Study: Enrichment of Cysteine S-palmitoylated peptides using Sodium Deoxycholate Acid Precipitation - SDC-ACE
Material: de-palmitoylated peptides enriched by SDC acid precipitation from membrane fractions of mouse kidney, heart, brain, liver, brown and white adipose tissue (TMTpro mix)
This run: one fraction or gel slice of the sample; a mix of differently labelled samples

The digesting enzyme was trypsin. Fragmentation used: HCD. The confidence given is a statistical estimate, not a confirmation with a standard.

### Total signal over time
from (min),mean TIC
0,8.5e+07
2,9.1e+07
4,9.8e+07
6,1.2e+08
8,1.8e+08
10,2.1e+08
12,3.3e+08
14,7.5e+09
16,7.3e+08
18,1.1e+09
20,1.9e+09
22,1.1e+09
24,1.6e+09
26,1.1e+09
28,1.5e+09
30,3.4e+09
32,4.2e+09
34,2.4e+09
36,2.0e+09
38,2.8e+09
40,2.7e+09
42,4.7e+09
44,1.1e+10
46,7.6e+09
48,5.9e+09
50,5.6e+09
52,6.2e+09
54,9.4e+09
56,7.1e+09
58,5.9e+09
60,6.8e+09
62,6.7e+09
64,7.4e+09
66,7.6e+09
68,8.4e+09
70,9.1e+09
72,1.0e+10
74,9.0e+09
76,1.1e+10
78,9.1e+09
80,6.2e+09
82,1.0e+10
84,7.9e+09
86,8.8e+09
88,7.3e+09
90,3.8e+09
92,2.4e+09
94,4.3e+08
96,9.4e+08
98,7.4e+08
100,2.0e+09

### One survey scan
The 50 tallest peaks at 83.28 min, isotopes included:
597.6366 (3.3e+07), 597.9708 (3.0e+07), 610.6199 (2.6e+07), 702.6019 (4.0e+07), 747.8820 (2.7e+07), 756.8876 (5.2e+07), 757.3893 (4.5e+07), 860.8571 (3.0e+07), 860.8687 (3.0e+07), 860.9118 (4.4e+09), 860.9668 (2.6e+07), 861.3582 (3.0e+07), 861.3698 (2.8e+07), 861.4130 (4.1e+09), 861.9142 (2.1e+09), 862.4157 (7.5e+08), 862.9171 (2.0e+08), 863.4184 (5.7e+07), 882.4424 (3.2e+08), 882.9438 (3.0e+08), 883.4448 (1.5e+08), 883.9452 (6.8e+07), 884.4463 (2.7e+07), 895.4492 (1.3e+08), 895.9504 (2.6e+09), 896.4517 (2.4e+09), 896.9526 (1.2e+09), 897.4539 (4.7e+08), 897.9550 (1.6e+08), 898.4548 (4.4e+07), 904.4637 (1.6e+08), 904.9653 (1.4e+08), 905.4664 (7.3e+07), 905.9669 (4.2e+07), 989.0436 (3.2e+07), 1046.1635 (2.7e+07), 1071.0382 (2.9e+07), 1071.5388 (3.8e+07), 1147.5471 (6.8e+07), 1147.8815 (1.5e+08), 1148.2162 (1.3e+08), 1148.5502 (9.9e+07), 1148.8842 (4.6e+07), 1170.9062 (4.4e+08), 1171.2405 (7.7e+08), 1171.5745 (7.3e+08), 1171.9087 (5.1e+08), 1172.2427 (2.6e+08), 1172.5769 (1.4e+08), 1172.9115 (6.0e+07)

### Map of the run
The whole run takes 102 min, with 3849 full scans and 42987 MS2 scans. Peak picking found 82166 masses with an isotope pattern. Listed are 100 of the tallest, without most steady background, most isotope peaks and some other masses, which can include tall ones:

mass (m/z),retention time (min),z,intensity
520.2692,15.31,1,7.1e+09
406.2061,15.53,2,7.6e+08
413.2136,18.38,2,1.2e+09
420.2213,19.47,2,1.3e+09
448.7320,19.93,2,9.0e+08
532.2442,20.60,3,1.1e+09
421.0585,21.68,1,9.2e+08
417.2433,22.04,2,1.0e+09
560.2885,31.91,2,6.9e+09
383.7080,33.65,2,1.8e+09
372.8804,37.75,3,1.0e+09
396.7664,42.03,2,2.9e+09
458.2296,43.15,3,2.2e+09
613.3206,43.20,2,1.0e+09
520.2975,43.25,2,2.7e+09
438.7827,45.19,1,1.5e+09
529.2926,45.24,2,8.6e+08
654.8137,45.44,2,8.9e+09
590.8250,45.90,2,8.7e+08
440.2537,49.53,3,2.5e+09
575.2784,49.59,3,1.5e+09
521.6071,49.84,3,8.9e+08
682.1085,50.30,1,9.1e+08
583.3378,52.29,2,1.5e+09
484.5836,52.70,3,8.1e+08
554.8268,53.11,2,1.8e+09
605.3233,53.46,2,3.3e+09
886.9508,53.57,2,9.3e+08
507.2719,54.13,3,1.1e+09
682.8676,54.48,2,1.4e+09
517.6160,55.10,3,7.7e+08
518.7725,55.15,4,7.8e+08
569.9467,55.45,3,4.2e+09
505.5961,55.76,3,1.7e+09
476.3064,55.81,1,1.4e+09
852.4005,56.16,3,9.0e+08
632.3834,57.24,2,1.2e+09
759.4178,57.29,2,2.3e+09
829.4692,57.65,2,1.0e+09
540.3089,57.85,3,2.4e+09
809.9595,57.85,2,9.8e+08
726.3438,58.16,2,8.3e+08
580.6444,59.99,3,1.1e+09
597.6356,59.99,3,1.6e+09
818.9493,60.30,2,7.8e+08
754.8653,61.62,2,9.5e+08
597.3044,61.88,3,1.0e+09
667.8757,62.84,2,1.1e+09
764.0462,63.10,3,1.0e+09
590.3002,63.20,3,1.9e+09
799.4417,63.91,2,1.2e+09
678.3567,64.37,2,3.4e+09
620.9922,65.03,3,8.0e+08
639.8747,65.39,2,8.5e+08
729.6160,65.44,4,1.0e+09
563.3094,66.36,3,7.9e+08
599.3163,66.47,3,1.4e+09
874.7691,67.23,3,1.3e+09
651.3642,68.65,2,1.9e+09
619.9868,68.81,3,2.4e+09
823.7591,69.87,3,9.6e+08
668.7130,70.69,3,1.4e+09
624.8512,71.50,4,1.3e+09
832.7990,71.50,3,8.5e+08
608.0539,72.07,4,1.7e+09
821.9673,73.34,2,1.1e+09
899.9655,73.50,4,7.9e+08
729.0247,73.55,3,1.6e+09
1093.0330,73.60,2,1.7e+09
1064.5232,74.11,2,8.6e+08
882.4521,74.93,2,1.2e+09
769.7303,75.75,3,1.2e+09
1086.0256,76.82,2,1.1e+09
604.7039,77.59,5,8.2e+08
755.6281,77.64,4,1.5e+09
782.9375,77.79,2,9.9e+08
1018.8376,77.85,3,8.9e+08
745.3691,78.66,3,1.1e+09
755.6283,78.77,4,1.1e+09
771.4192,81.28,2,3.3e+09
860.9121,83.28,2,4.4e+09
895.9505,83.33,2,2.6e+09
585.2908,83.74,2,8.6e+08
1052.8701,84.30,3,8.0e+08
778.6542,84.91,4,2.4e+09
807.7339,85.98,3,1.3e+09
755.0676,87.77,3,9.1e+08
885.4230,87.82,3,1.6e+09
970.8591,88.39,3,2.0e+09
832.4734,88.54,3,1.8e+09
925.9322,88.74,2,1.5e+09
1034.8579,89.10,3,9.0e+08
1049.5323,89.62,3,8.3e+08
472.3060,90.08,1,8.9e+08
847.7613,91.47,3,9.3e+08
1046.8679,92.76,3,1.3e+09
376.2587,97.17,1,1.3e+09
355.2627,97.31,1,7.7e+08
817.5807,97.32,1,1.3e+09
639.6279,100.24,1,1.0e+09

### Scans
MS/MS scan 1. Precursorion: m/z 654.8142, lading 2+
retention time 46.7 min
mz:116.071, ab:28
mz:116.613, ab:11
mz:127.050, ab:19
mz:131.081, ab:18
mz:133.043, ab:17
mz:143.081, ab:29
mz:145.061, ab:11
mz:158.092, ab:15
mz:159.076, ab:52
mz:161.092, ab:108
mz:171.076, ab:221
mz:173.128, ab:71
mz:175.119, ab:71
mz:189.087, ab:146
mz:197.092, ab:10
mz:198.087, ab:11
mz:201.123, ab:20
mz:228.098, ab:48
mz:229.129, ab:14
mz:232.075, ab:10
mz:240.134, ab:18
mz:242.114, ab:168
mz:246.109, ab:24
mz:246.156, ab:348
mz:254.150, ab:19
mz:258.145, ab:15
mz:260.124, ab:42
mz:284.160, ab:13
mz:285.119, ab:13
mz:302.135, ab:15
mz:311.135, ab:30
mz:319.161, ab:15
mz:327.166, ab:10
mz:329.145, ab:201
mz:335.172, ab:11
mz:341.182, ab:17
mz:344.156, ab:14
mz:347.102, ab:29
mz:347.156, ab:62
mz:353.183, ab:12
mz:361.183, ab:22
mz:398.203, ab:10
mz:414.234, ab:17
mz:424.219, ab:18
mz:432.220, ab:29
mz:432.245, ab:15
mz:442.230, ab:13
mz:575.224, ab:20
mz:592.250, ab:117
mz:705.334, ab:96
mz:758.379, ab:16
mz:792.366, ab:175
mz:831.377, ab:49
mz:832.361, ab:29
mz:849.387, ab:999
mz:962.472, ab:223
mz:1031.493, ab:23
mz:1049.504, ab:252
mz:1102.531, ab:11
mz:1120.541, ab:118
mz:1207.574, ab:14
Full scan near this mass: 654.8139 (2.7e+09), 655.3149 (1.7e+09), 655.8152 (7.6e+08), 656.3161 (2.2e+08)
Match: TSASIGSLC(cam)ADAR, probability 0.99
Fragment matches: {"175.119": "y1", "246.156": "y2", "361.183": "y3", "432.220": "y4", "592.250": "y5", "705.334": "y6", "792.366": "y7", "849.387": "y8", "962.472": "y9", "1049.504": "y10", "1120.541": "y11", "1207.574": "y12", "189.087": "b2", "260.124": "b3", "347.156": "b4", "158.092": "y1-17", "229.129": "y2-17", "344.156": "y3-17", "575.224": "y5-17", "831.377": "y8-18", "832.361": "y8-17", "1031.493": "y10-18", "1102.531": "y11-18", "171.076": "b2-18", "242.114": "b3-18", "329.145": "b4-18", "442.230": "b5-18", "161.092": "a2", "319.161": "a4", "127.050": "internal-GS-18", "131.081": "internal-SA-28", "145.061": "internal-GS", "159.076": "internal-SA", "173.128": "internal-SI-28", "201.123": "internal-SI", "228.098": "internal-SAS-18", "232.075": "internal-C(cam)A", "240.134": "internal-SIG-18", "246.109": "internal-SAS", "258.145": "internal-SIG", "347.102": "internal-C(cam)AD", "133.043": "imm. C(cam)"}

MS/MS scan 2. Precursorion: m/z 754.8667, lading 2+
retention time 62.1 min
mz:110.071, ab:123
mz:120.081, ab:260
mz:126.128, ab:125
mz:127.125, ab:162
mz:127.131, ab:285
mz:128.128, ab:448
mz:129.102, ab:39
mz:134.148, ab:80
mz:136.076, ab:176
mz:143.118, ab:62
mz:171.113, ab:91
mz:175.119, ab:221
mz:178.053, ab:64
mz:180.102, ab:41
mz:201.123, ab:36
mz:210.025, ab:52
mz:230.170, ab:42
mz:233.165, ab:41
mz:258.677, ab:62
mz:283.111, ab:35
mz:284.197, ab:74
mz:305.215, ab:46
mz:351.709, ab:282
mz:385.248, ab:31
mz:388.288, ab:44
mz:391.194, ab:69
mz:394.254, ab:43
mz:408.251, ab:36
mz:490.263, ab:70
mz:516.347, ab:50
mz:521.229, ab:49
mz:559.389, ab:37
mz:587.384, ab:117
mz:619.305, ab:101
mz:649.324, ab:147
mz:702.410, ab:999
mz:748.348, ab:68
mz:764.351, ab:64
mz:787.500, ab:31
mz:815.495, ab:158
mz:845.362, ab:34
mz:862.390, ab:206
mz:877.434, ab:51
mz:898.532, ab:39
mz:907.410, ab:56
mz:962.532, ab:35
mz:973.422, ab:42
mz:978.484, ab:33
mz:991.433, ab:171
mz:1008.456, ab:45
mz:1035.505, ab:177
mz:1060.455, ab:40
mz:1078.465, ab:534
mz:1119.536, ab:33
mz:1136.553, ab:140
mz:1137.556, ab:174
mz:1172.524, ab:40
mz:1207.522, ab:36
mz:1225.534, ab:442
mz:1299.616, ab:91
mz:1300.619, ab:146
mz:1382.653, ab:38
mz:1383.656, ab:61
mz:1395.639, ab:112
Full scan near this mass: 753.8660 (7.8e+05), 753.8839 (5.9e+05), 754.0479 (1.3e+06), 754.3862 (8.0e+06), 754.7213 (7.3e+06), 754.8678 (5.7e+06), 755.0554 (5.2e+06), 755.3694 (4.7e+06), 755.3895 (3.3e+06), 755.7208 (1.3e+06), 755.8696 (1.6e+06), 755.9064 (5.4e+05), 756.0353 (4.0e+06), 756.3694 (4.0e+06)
Match: IGIFSENEEVTDR, probability 0.99
Fragment matches: {"175.119": "y1", "391.194": "y3", "490.263": "y4", "619.305": "y5", "748.348": "y6", "862.390": "y7", "991.433": "y8", "1078.465": "y9", "1225.534": "y10", "1395.639": "y12", "171.113": "b2", "284.197": "b3", "845.362": "y7-17", "973.422": "y8-18", "1060.455": "y9-18", "1207.522": "y10-18", "143.118": "a2", "120.081": "imm. F"}

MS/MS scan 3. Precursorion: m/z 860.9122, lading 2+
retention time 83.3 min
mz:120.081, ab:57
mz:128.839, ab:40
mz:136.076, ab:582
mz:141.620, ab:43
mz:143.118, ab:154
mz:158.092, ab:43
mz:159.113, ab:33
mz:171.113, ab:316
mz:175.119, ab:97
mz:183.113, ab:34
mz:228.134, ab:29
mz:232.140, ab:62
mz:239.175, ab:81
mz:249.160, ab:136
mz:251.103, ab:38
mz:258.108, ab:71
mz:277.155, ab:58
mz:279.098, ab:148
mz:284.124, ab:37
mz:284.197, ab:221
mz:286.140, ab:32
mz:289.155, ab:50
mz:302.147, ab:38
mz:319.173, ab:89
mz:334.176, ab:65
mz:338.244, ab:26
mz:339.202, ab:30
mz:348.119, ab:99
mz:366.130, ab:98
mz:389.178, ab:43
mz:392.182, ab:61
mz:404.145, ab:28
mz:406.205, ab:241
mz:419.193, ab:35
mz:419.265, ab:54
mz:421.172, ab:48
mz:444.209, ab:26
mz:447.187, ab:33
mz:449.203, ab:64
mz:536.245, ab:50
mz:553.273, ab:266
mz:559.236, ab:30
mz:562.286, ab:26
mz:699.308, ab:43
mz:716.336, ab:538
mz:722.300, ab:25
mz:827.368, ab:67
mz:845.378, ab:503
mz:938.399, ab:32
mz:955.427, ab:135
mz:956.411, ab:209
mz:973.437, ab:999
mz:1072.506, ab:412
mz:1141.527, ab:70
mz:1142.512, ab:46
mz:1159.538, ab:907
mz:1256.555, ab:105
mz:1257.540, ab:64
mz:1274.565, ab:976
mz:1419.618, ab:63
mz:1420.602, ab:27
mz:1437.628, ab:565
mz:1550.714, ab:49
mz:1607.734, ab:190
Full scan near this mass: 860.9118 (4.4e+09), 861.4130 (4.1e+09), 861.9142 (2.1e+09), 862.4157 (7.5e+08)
Match: IGLYDSVQEYFSSGR, probability 0.99
Fragment matches: {"175.119": "y1", "232.140": "y2", "319.173": "y3", "406.205": "y4", "553.273": "y5", "716.336": "y6", "845.378": "y7", "973.437": "y8", "1072.506": "y9", "1159.538": "y10", "1274.565": "y11", "1437.628": "y12", "1550.714": "y13", "1607.734": "y14", "171.113": "b2", "284.197": "b3", "562.286": "b5", "158.092": "y1-17", "302.147": "y3-17", "389.178": "y4-17", "536.245": "y5-17", "699.308": "y6-17", "827.368": "y7-18", "955.427": "y8-18", "956.411": "y8-17", "1141.527": "y10-18", "1142.512": "y10-17", "1256.555": "y11-18", "1257.540": "y11-17", "1419.618": "y12-18", "1420.602": "y12-17", "143.118": "a2", "228.134": "internal-VQ", "249.160": "internal-LY-28", "251.103": "internal-YD-28", "258.108": "internal-QE", "277.155": "internal-LY", "279.098": "internal-YD", "334.176": "internal-GLY", "348.119": "internal-YDS-18", "366.130": "internal-YDS", "392.182": "internal-LYD", "421.172": "internal-QEY", "444.209": "internal-SVQE", "449.203": "internal-GLYD", "120.081": "imm. F", "136.076": "imm. Y"}

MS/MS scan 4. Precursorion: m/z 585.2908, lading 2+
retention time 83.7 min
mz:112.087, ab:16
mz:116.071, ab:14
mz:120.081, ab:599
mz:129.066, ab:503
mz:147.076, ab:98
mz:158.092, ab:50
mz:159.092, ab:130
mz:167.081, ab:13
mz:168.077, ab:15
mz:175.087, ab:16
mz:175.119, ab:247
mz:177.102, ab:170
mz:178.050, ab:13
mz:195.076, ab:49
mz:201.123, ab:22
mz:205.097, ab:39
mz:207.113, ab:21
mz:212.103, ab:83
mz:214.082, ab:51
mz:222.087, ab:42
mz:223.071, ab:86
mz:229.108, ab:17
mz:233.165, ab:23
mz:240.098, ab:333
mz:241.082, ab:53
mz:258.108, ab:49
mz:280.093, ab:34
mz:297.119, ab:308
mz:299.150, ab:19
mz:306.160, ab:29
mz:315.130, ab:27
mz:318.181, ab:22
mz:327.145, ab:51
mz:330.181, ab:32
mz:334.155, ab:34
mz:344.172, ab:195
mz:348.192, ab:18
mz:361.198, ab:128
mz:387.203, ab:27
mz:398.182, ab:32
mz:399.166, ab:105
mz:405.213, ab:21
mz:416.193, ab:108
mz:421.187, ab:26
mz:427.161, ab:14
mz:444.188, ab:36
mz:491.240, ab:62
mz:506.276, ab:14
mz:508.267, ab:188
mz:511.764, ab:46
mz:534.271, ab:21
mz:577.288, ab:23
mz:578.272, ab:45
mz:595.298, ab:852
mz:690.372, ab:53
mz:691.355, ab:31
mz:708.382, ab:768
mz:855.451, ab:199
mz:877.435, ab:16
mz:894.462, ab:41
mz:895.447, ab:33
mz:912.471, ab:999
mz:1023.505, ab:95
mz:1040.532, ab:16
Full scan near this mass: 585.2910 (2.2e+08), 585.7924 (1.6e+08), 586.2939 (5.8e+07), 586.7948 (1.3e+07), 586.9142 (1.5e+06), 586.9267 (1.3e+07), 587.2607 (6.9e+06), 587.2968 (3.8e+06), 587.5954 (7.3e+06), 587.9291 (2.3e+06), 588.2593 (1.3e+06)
Match: EQGFLSFWR, probability 0.99
Fragment matches: {"175.119": "y1", "361.198": "y2", "508.267": "y3", "595.298": "y4", "708.382": "y5", "855.451": "y6", "912.471": "y7", "1040.532": "y8", "258.108": "b2", "315.130": "b3", "158.092": "y1-17", "344.172": "y2-17", "491.240": "y3-17", "577.288": "y4-18", "578.272": "y4-17", "690.372": "y5-18", "691.355": "y5-17", "894.462": "y7-18", "895.447": "y7-17", "1023.505": "y8-17", "511.764": "y8-18^2", "240.098": "b2-18", "241.082": "b2-17", "297.119": "b3-18", "444.188": "b4-18", "177.102": "internal-GF-28", "201.123": "internal-LS", "205.097": "internal-GF", "306.160": "internal-FW-28", "318.181": "internal-GFL", "330.181": "internal-FLS-18", "334.155": "internal-FW", "348.192": "internal-FLS", "405.213": "internal-GFLS", "421.187": "internal-SFW", "534.271": "internal-LSFW", "112.087": "imm. R-17", "120.081": "imm. F", "159.092": "imm. W"}

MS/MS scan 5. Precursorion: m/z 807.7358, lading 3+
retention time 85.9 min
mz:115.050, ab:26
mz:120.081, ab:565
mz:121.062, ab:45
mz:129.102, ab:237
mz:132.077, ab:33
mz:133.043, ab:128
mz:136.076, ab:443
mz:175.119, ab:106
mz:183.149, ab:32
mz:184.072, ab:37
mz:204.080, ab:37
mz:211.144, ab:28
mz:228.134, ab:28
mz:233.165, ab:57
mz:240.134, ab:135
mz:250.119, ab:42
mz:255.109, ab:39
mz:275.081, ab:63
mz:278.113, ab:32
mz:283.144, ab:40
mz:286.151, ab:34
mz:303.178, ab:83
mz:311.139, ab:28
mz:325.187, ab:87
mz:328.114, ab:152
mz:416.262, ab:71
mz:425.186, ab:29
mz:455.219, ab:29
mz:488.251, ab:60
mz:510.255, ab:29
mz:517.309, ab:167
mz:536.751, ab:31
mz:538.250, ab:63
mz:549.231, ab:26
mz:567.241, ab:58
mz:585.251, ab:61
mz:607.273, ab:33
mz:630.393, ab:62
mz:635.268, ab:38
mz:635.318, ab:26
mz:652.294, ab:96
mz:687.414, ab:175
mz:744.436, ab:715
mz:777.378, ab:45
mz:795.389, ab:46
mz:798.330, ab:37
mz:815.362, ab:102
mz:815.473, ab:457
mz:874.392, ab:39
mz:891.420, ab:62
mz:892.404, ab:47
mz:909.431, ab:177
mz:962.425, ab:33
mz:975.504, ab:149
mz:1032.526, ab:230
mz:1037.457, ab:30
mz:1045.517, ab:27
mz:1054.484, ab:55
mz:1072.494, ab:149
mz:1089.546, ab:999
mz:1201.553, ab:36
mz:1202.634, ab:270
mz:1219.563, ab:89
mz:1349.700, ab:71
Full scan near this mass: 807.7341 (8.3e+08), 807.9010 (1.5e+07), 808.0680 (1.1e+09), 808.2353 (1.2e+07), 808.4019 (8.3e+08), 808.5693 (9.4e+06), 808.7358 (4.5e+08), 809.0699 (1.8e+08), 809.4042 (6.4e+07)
Match: EKPDDPLNYFIGGC(cam)AGGLTLGAR, probability 0.99
Fragment matches: {"175.119": "y1", "303.178": "y3", "416.262": "y4", "517.309": "y5", "630.393": "y6", "687.414": "y7", "744.436": "y8", "815.473": "y9", "975.504": "y10", "488.251": "y10^2", "1032.526": "y11", "1089.546": "y12", "1202.634": "y13", "1349.700": "y14", "585.251": "b5", "795.389": "b7", "909.431": "b8", "455.219": "b8^2", "1072.494": "b9", "536.751": "b9^2", "1219.563": "b10", "286.151": "y3-17", "240.134": "b2-18", "121.062": "b2-17^2", "567.241": "b5-18", "777.378": "b7-18", "891.420": "b8-18", "892.404": "b8-17", "1054.484": "b9-18", "1201.553": "b10-18", "115.050": "internal-GG", "183.149": "internal-PL-28", "211.144": "internal-PL", "228.134": "internal-LN", "250.119": "internal-NY-28", "275.081": "internal-GGC(cam)", "278.113": "internal-NY", "283.144": "internal-YF-28", "311.139": "internal-YF", "325.187": "internal-PLN", "328.114": "internal-PDD", "538.250": "internal-PDDPL", "635.318": "internal-PLNYF", "652.294": "internal-PDDPLN", "120.081": "imm. F", "133.043": "imm. C(cam)", "136.076": "imm. Y"}

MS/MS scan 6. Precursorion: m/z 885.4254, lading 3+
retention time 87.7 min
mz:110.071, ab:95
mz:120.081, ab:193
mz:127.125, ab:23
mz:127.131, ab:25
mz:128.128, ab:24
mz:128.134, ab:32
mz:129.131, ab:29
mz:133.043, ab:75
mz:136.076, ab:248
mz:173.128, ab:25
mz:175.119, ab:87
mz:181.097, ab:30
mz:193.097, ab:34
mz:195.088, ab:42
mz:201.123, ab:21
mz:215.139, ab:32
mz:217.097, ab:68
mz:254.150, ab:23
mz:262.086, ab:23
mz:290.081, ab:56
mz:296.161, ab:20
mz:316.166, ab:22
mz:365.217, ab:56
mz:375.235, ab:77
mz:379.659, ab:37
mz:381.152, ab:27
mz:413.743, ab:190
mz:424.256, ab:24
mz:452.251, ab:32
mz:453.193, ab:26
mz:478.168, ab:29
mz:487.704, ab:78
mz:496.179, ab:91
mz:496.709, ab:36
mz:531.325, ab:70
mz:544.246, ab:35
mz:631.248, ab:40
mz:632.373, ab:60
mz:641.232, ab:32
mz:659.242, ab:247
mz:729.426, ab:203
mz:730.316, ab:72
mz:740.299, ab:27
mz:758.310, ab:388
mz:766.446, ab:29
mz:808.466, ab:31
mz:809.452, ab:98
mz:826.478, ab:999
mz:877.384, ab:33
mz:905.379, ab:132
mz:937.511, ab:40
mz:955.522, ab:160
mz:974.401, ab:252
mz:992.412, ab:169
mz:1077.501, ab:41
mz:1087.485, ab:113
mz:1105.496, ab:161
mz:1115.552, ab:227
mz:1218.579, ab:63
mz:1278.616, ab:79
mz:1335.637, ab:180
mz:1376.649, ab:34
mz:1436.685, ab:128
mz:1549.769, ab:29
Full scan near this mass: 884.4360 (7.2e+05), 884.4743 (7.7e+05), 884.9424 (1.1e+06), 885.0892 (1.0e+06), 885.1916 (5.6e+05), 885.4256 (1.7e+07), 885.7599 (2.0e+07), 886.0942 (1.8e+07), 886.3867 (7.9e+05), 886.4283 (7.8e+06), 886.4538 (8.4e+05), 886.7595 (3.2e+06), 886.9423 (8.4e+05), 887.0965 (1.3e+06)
Match: HGGEDYVFSLLTGYC(cam)EPPTGVSLR, probability 0.99
Fragment matches: {"175.119": "y1", "375.235": "y3", "531.325": "y5", "632.373": "y6", "729.426": "y7", "365.217": "y7^2", "826.478": "y8", "413.743": "y8^2", "955.522": "y9", "1115.552": "y10", "1278.616": "y11", "1335.637": "y12", "1436.685": "y13", "1549.769": "y14", "195.088": "b2", "381.152": "b4", "496.179": "b5", "659.242": "b6", "758.310": "b7", "379.659": "b7^2", "905.379": "b8", "453.193": "b8^2", "992.412": "b9", "496.709": "b9^2", "1105.496": "b10", "1218.579": "b11", "1376.649": "b13", "808.466": "y8-18", "809.452": "y8-17", "937.511": "y9-18", "478.168": "b5-18", "641.232": "b6-18", "740.299": "b7-18", "974.401": "b9-18", "487.704": "b9-18^2", "1087.485": "b10-18", "544.246": "b10-18^2", "631.248": "a6", "730.316": "a7", "877.384": "a8", "1077.501": "a10", "173.128": "internal-SL-28", "201.123": "internal-SL", "215.139": "internal-LT", "262.086": "internal-C(cam)E-28", "290.081": "internal-C(cam)E", "296.161": "internal-PPT", "452.251": "internal-PPTGV", "110.071": "imm. H", "120.081": "imm. F", "133.043": "imm. C(cam)", "136.076": "imm. Y"}

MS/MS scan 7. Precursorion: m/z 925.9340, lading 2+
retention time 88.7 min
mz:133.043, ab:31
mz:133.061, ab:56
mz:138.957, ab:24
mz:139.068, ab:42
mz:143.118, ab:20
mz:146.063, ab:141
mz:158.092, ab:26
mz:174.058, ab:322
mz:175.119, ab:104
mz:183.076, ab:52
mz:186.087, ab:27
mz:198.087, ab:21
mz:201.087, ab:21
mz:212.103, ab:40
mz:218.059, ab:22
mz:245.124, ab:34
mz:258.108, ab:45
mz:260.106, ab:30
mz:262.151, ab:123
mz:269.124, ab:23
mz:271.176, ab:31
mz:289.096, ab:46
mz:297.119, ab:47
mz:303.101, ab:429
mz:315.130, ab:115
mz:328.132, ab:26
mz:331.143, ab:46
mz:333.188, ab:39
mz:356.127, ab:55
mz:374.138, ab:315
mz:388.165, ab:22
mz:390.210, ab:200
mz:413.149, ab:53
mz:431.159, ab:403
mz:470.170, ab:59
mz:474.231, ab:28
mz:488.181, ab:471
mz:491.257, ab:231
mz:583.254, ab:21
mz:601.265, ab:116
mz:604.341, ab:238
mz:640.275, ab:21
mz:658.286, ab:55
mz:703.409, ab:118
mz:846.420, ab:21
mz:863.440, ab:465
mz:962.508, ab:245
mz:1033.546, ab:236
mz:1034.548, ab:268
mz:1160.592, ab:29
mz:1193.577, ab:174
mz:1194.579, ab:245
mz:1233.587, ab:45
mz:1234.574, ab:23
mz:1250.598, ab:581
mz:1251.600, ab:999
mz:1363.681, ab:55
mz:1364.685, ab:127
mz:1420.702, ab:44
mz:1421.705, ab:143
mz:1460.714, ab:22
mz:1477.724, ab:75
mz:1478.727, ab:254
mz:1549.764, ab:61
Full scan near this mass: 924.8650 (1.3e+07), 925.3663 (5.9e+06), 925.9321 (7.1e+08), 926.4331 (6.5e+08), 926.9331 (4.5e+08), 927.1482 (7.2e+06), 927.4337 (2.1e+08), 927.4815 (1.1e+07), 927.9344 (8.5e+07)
Match: (ac)-MEAGGLGC(cam)AVC(cam)VLTGASR, probability 0.99
Fragment matches: {"175.119": "y1", "262.151": "y2", "333.188": "y3", "390.210": "y4", "491.257": "y5", "604.341": "y6", "703.409": "y7", "863.440": "y8", "962.508": "y9", "1033.546": "y10", "1193.577": "y11", "1250.598": "y12", "1363.681": "y13", "1420.702": "y14", "1477.724": "y15", "174.058": "b1", "303.101": "b2", "374.138": "b3", "431.159": "b4", "488.181": "b5", "601.265": "b6", "658.286": "b7", "158.092": "y1-17", "245.124": "y2-17", "474.231": "y5-17", "846.420": "y8-17", "356.127": "b3-18", "413.149": "b4-18", "470.170": "b5-18", "583.254": "b6-18", "640.275": "b7-18", "146.063": "a1", "183.076": "internal-EA-18", "186.087": "internal-AGG", "201.087": "internal-EA", "218.059": "internal-GC(cam)", "258.108": "internal-EAG", "260.106": "internal-VC(cam)", "289.096": "internal-GC(cam)A", "315.130": "internal-EAGG", "331.143": "internal-LGC(cam)", "388.165": "internal-GLGC(cam)", "133.043": "imm. C(cam)", "1034.548": "y10 iso1", "1194.579": "y11 iso1"}

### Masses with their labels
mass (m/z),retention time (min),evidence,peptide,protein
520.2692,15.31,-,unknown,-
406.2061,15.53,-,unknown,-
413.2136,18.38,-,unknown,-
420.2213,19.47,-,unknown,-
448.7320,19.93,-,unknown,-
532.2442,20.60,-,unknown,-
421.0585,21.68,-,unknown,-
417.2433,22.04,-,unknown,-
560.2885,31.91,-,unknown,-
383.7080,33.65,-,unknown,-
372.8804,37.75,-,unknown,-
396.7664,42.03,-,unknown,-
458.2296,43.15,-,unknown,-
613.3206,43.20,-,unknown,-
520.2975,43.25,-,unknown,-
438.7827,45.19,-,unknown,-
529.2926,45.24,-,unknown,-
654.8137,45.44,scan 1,TSASIGSLC(cam)ADAR,Plp1
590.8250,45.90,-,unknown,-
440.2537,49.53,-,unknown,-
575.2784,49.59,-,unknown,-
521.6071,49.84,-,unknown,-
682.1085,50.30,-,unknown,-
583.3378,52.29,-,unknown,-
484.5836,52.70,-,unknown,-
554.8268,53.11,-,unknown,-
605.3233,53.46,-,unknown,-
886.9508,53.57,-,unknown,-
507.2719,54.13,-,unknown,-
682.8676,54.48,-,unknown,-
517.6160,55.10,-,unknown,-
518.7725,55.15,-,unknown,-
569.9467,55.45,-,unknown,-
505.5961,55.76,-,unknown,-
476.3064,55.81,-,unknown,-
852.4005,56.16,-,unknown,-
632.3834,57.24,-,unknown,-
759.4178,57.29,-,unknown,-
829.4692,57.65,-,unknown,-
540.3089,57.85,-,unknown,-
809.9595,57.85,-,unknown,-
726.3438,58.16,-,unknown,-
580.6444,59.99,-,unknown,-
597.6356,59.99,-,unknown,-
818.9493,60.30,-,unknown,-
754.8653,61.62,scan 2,IGIFSENEEVTDR,Atp2a1
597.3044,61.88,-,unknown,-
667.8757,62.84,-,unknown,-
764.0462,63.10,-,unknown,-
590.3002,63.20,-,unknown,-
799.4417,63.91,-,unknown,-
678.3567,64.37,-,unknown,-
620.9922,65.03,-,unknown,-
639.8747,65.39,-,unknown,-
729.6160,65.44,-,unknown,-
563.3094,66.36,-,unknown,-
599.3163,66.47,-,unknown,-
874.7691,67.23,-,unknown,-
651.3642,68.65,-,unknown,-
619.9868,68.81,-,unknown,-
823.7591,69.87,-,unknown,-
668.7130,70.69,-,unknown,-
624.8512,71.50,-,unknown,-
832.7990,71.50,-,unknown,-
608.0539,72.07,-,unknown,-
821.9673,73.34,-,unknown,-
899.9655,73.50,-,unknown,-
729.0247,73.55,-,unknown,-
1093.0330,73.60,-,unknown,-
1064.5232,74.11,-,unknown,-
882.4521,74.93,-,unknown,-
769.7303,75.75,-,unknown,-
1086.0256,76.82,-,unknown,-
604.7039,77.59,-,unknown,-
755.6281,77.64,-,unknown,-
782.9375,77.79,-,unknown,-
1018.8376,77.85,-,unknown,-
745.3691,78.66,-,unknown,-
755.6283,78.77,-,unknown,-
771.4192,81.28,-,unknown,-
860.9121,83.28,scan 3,IGLYDSVQEYFSSGR,Ucp1
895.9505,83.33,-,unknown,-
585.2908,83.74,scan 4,EQGFLSFWR,Slc25a4
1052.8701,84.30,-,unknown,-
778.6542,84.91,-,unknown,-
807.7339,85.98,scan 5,EKPDDPLNYFIGGC(cam)AGGLTLGAR,Ndufa11
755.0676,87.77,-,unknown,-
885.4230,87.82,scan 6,HGGEDYVFSLLTGYC(cam)EPPTGVSLR,Cyc1
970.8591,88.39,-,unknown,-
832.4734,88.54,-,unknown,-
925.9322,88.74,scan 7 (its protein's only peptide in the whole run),(ac)-MEAGGLGC(cam)AVC(cam)VLTGASR,Spr (rests on one peptide)
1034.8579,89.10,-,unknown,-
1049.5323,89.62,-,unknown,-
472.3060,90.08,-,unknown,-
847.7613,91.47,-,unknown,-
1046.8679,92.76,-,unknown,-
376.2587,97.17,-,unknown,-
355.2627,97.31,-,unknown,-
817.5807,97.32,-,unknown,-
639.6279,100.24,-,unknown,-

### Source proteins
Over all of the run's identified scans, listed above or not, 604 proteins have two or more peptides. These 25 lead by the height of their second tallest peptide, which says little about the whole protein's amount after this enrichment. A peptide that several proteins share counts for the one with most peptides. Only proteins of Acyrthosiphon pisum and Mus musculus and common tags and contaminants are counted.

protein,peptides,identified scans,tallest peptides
"Pyruvate dehydrogenase E1 component subunit beta, mitochondrial (Pdhb, Q9D051)",3,18,1.8e+09 6.5e+08 6.0e+06
"ADP/ATP translocase 1 (Slc25a4, P48962)",22,91,8.6e+08 4.2e+08 1.8e+08
"Mitochondrial brown fat uncoupling protein 1 (Ucp1, P12242)",10,47,4.4e+09 3.8e+08 2.6e+08
"Cytochrome b-c1 complex subunit 1, mitochondrial (Uqcrc1, Q9CZ13)",17,32,4.0e+08 3.7e+08 6.9e+07
"Titin (Ttn, A2ASS6)",100,136,4.7e+08 2.4e+08 1.7e+08
"Sodium/potassium-transporting ATPase subunit alpha-3 (Atp1a3, Q6PIC6)",13,25,3.0e+08 2.4e+08 4.0e+07
"Actin, alpha cardiac muscle 1 (Actc1, P68033) (or a close relative)",23,44,4.2e+08 2.3e+08 6.5e+07
"Keratin, type I cytoskeletal 9 (KRT9, P35527, Homo sapiens), a common contaminant",47,106,3.2e+08 2.2e+08 1.1e+08
"Pyruvate carboxylase, mitochondrial (Pc, Q05920)",13,23,2.8e+08 1.7e+08 5.2e+07
"Immunoglobulin superfamily member 8 (Igsf8, Q8R366)",4,5,4.4e+08 1.6e+08 4.2e+06
"(3R)-3-hydroxyacyl-CoA dehydrogenase (Hsd17b8, P50171)",2,6,1.6e+08 1.5e+08
"Sodium/potassium-transporting ATPase subunit alpha-1 (Atp1a1, Q8VDN2)",32,45,4.0e+08 1.1e+08 3.5e+07
"Glyceraldehyde-3-phosphate dehydrogenase (Gapdh, P16858)",6,18,4.6e+08 1.1e+08 1.3e+07
"Long-chain specific acyl-CoA dehydrogenase, mitochondrial (Acadl, P51174)",10,17,4.2e+08 1.1e+08 8.1e+07
"Carbamoyl-phosphate synthase [ammonia], mitochondrial (Cps1, Q8C196)",13,22,6.7e+08 9.1e+07 8.9e+07
"Sarcoplasmic/endoplasmic reticulum calcium ATPase 2 (Atp2a2, O55143)",31,54,2.3e+08 9.0e+07 8.6e+07
"Aconitate hydratase, mitochondrial (Aco2, Q99KI0)",11,18,6.2e+08 7.8e+07 1.5e+07
"Aspartate aminotransferase, mitochondrial (Got2, P05202)",3,6,1.3e+08 6.9e+07 1.3e+07
"Myosin-6 (Myh6, Q02566)",21,35,2.2e+08 6.3e+07 5.2e+07
"2',3'-cyclic-nucleotide 3'-phosphodiesterase (Cnp, P16330)",8,13,7.9e+07 6.0e+07 7.8e+06
"Trypsin (P00761, Sus scrofa), a common contaminant",4,5,1.3e+08 6.0e+07 4.5e+06
"NADPH-dependent 3-keto-steroid reductase Hsd3b4 (Hsd3b4, Q61767) (or a close relative)",3,8,9.1e+07 5.9e+07 3.0e+06
"Synaptosomal-associated protein 25 (Snap25, P60879)",13,29,7.1e+07 5.7e+07 3.3e+07
"Prohibitin-2 (Phb2, O35129)",15,17,1.5e+08 5.6e+07 4.4e+07
"Keratin, type II cytoskeletal 1 (KRT1, P04264, Homo sapiens), a common contaminant",28,45,8.4e+07 5.5e+07 3.5e+07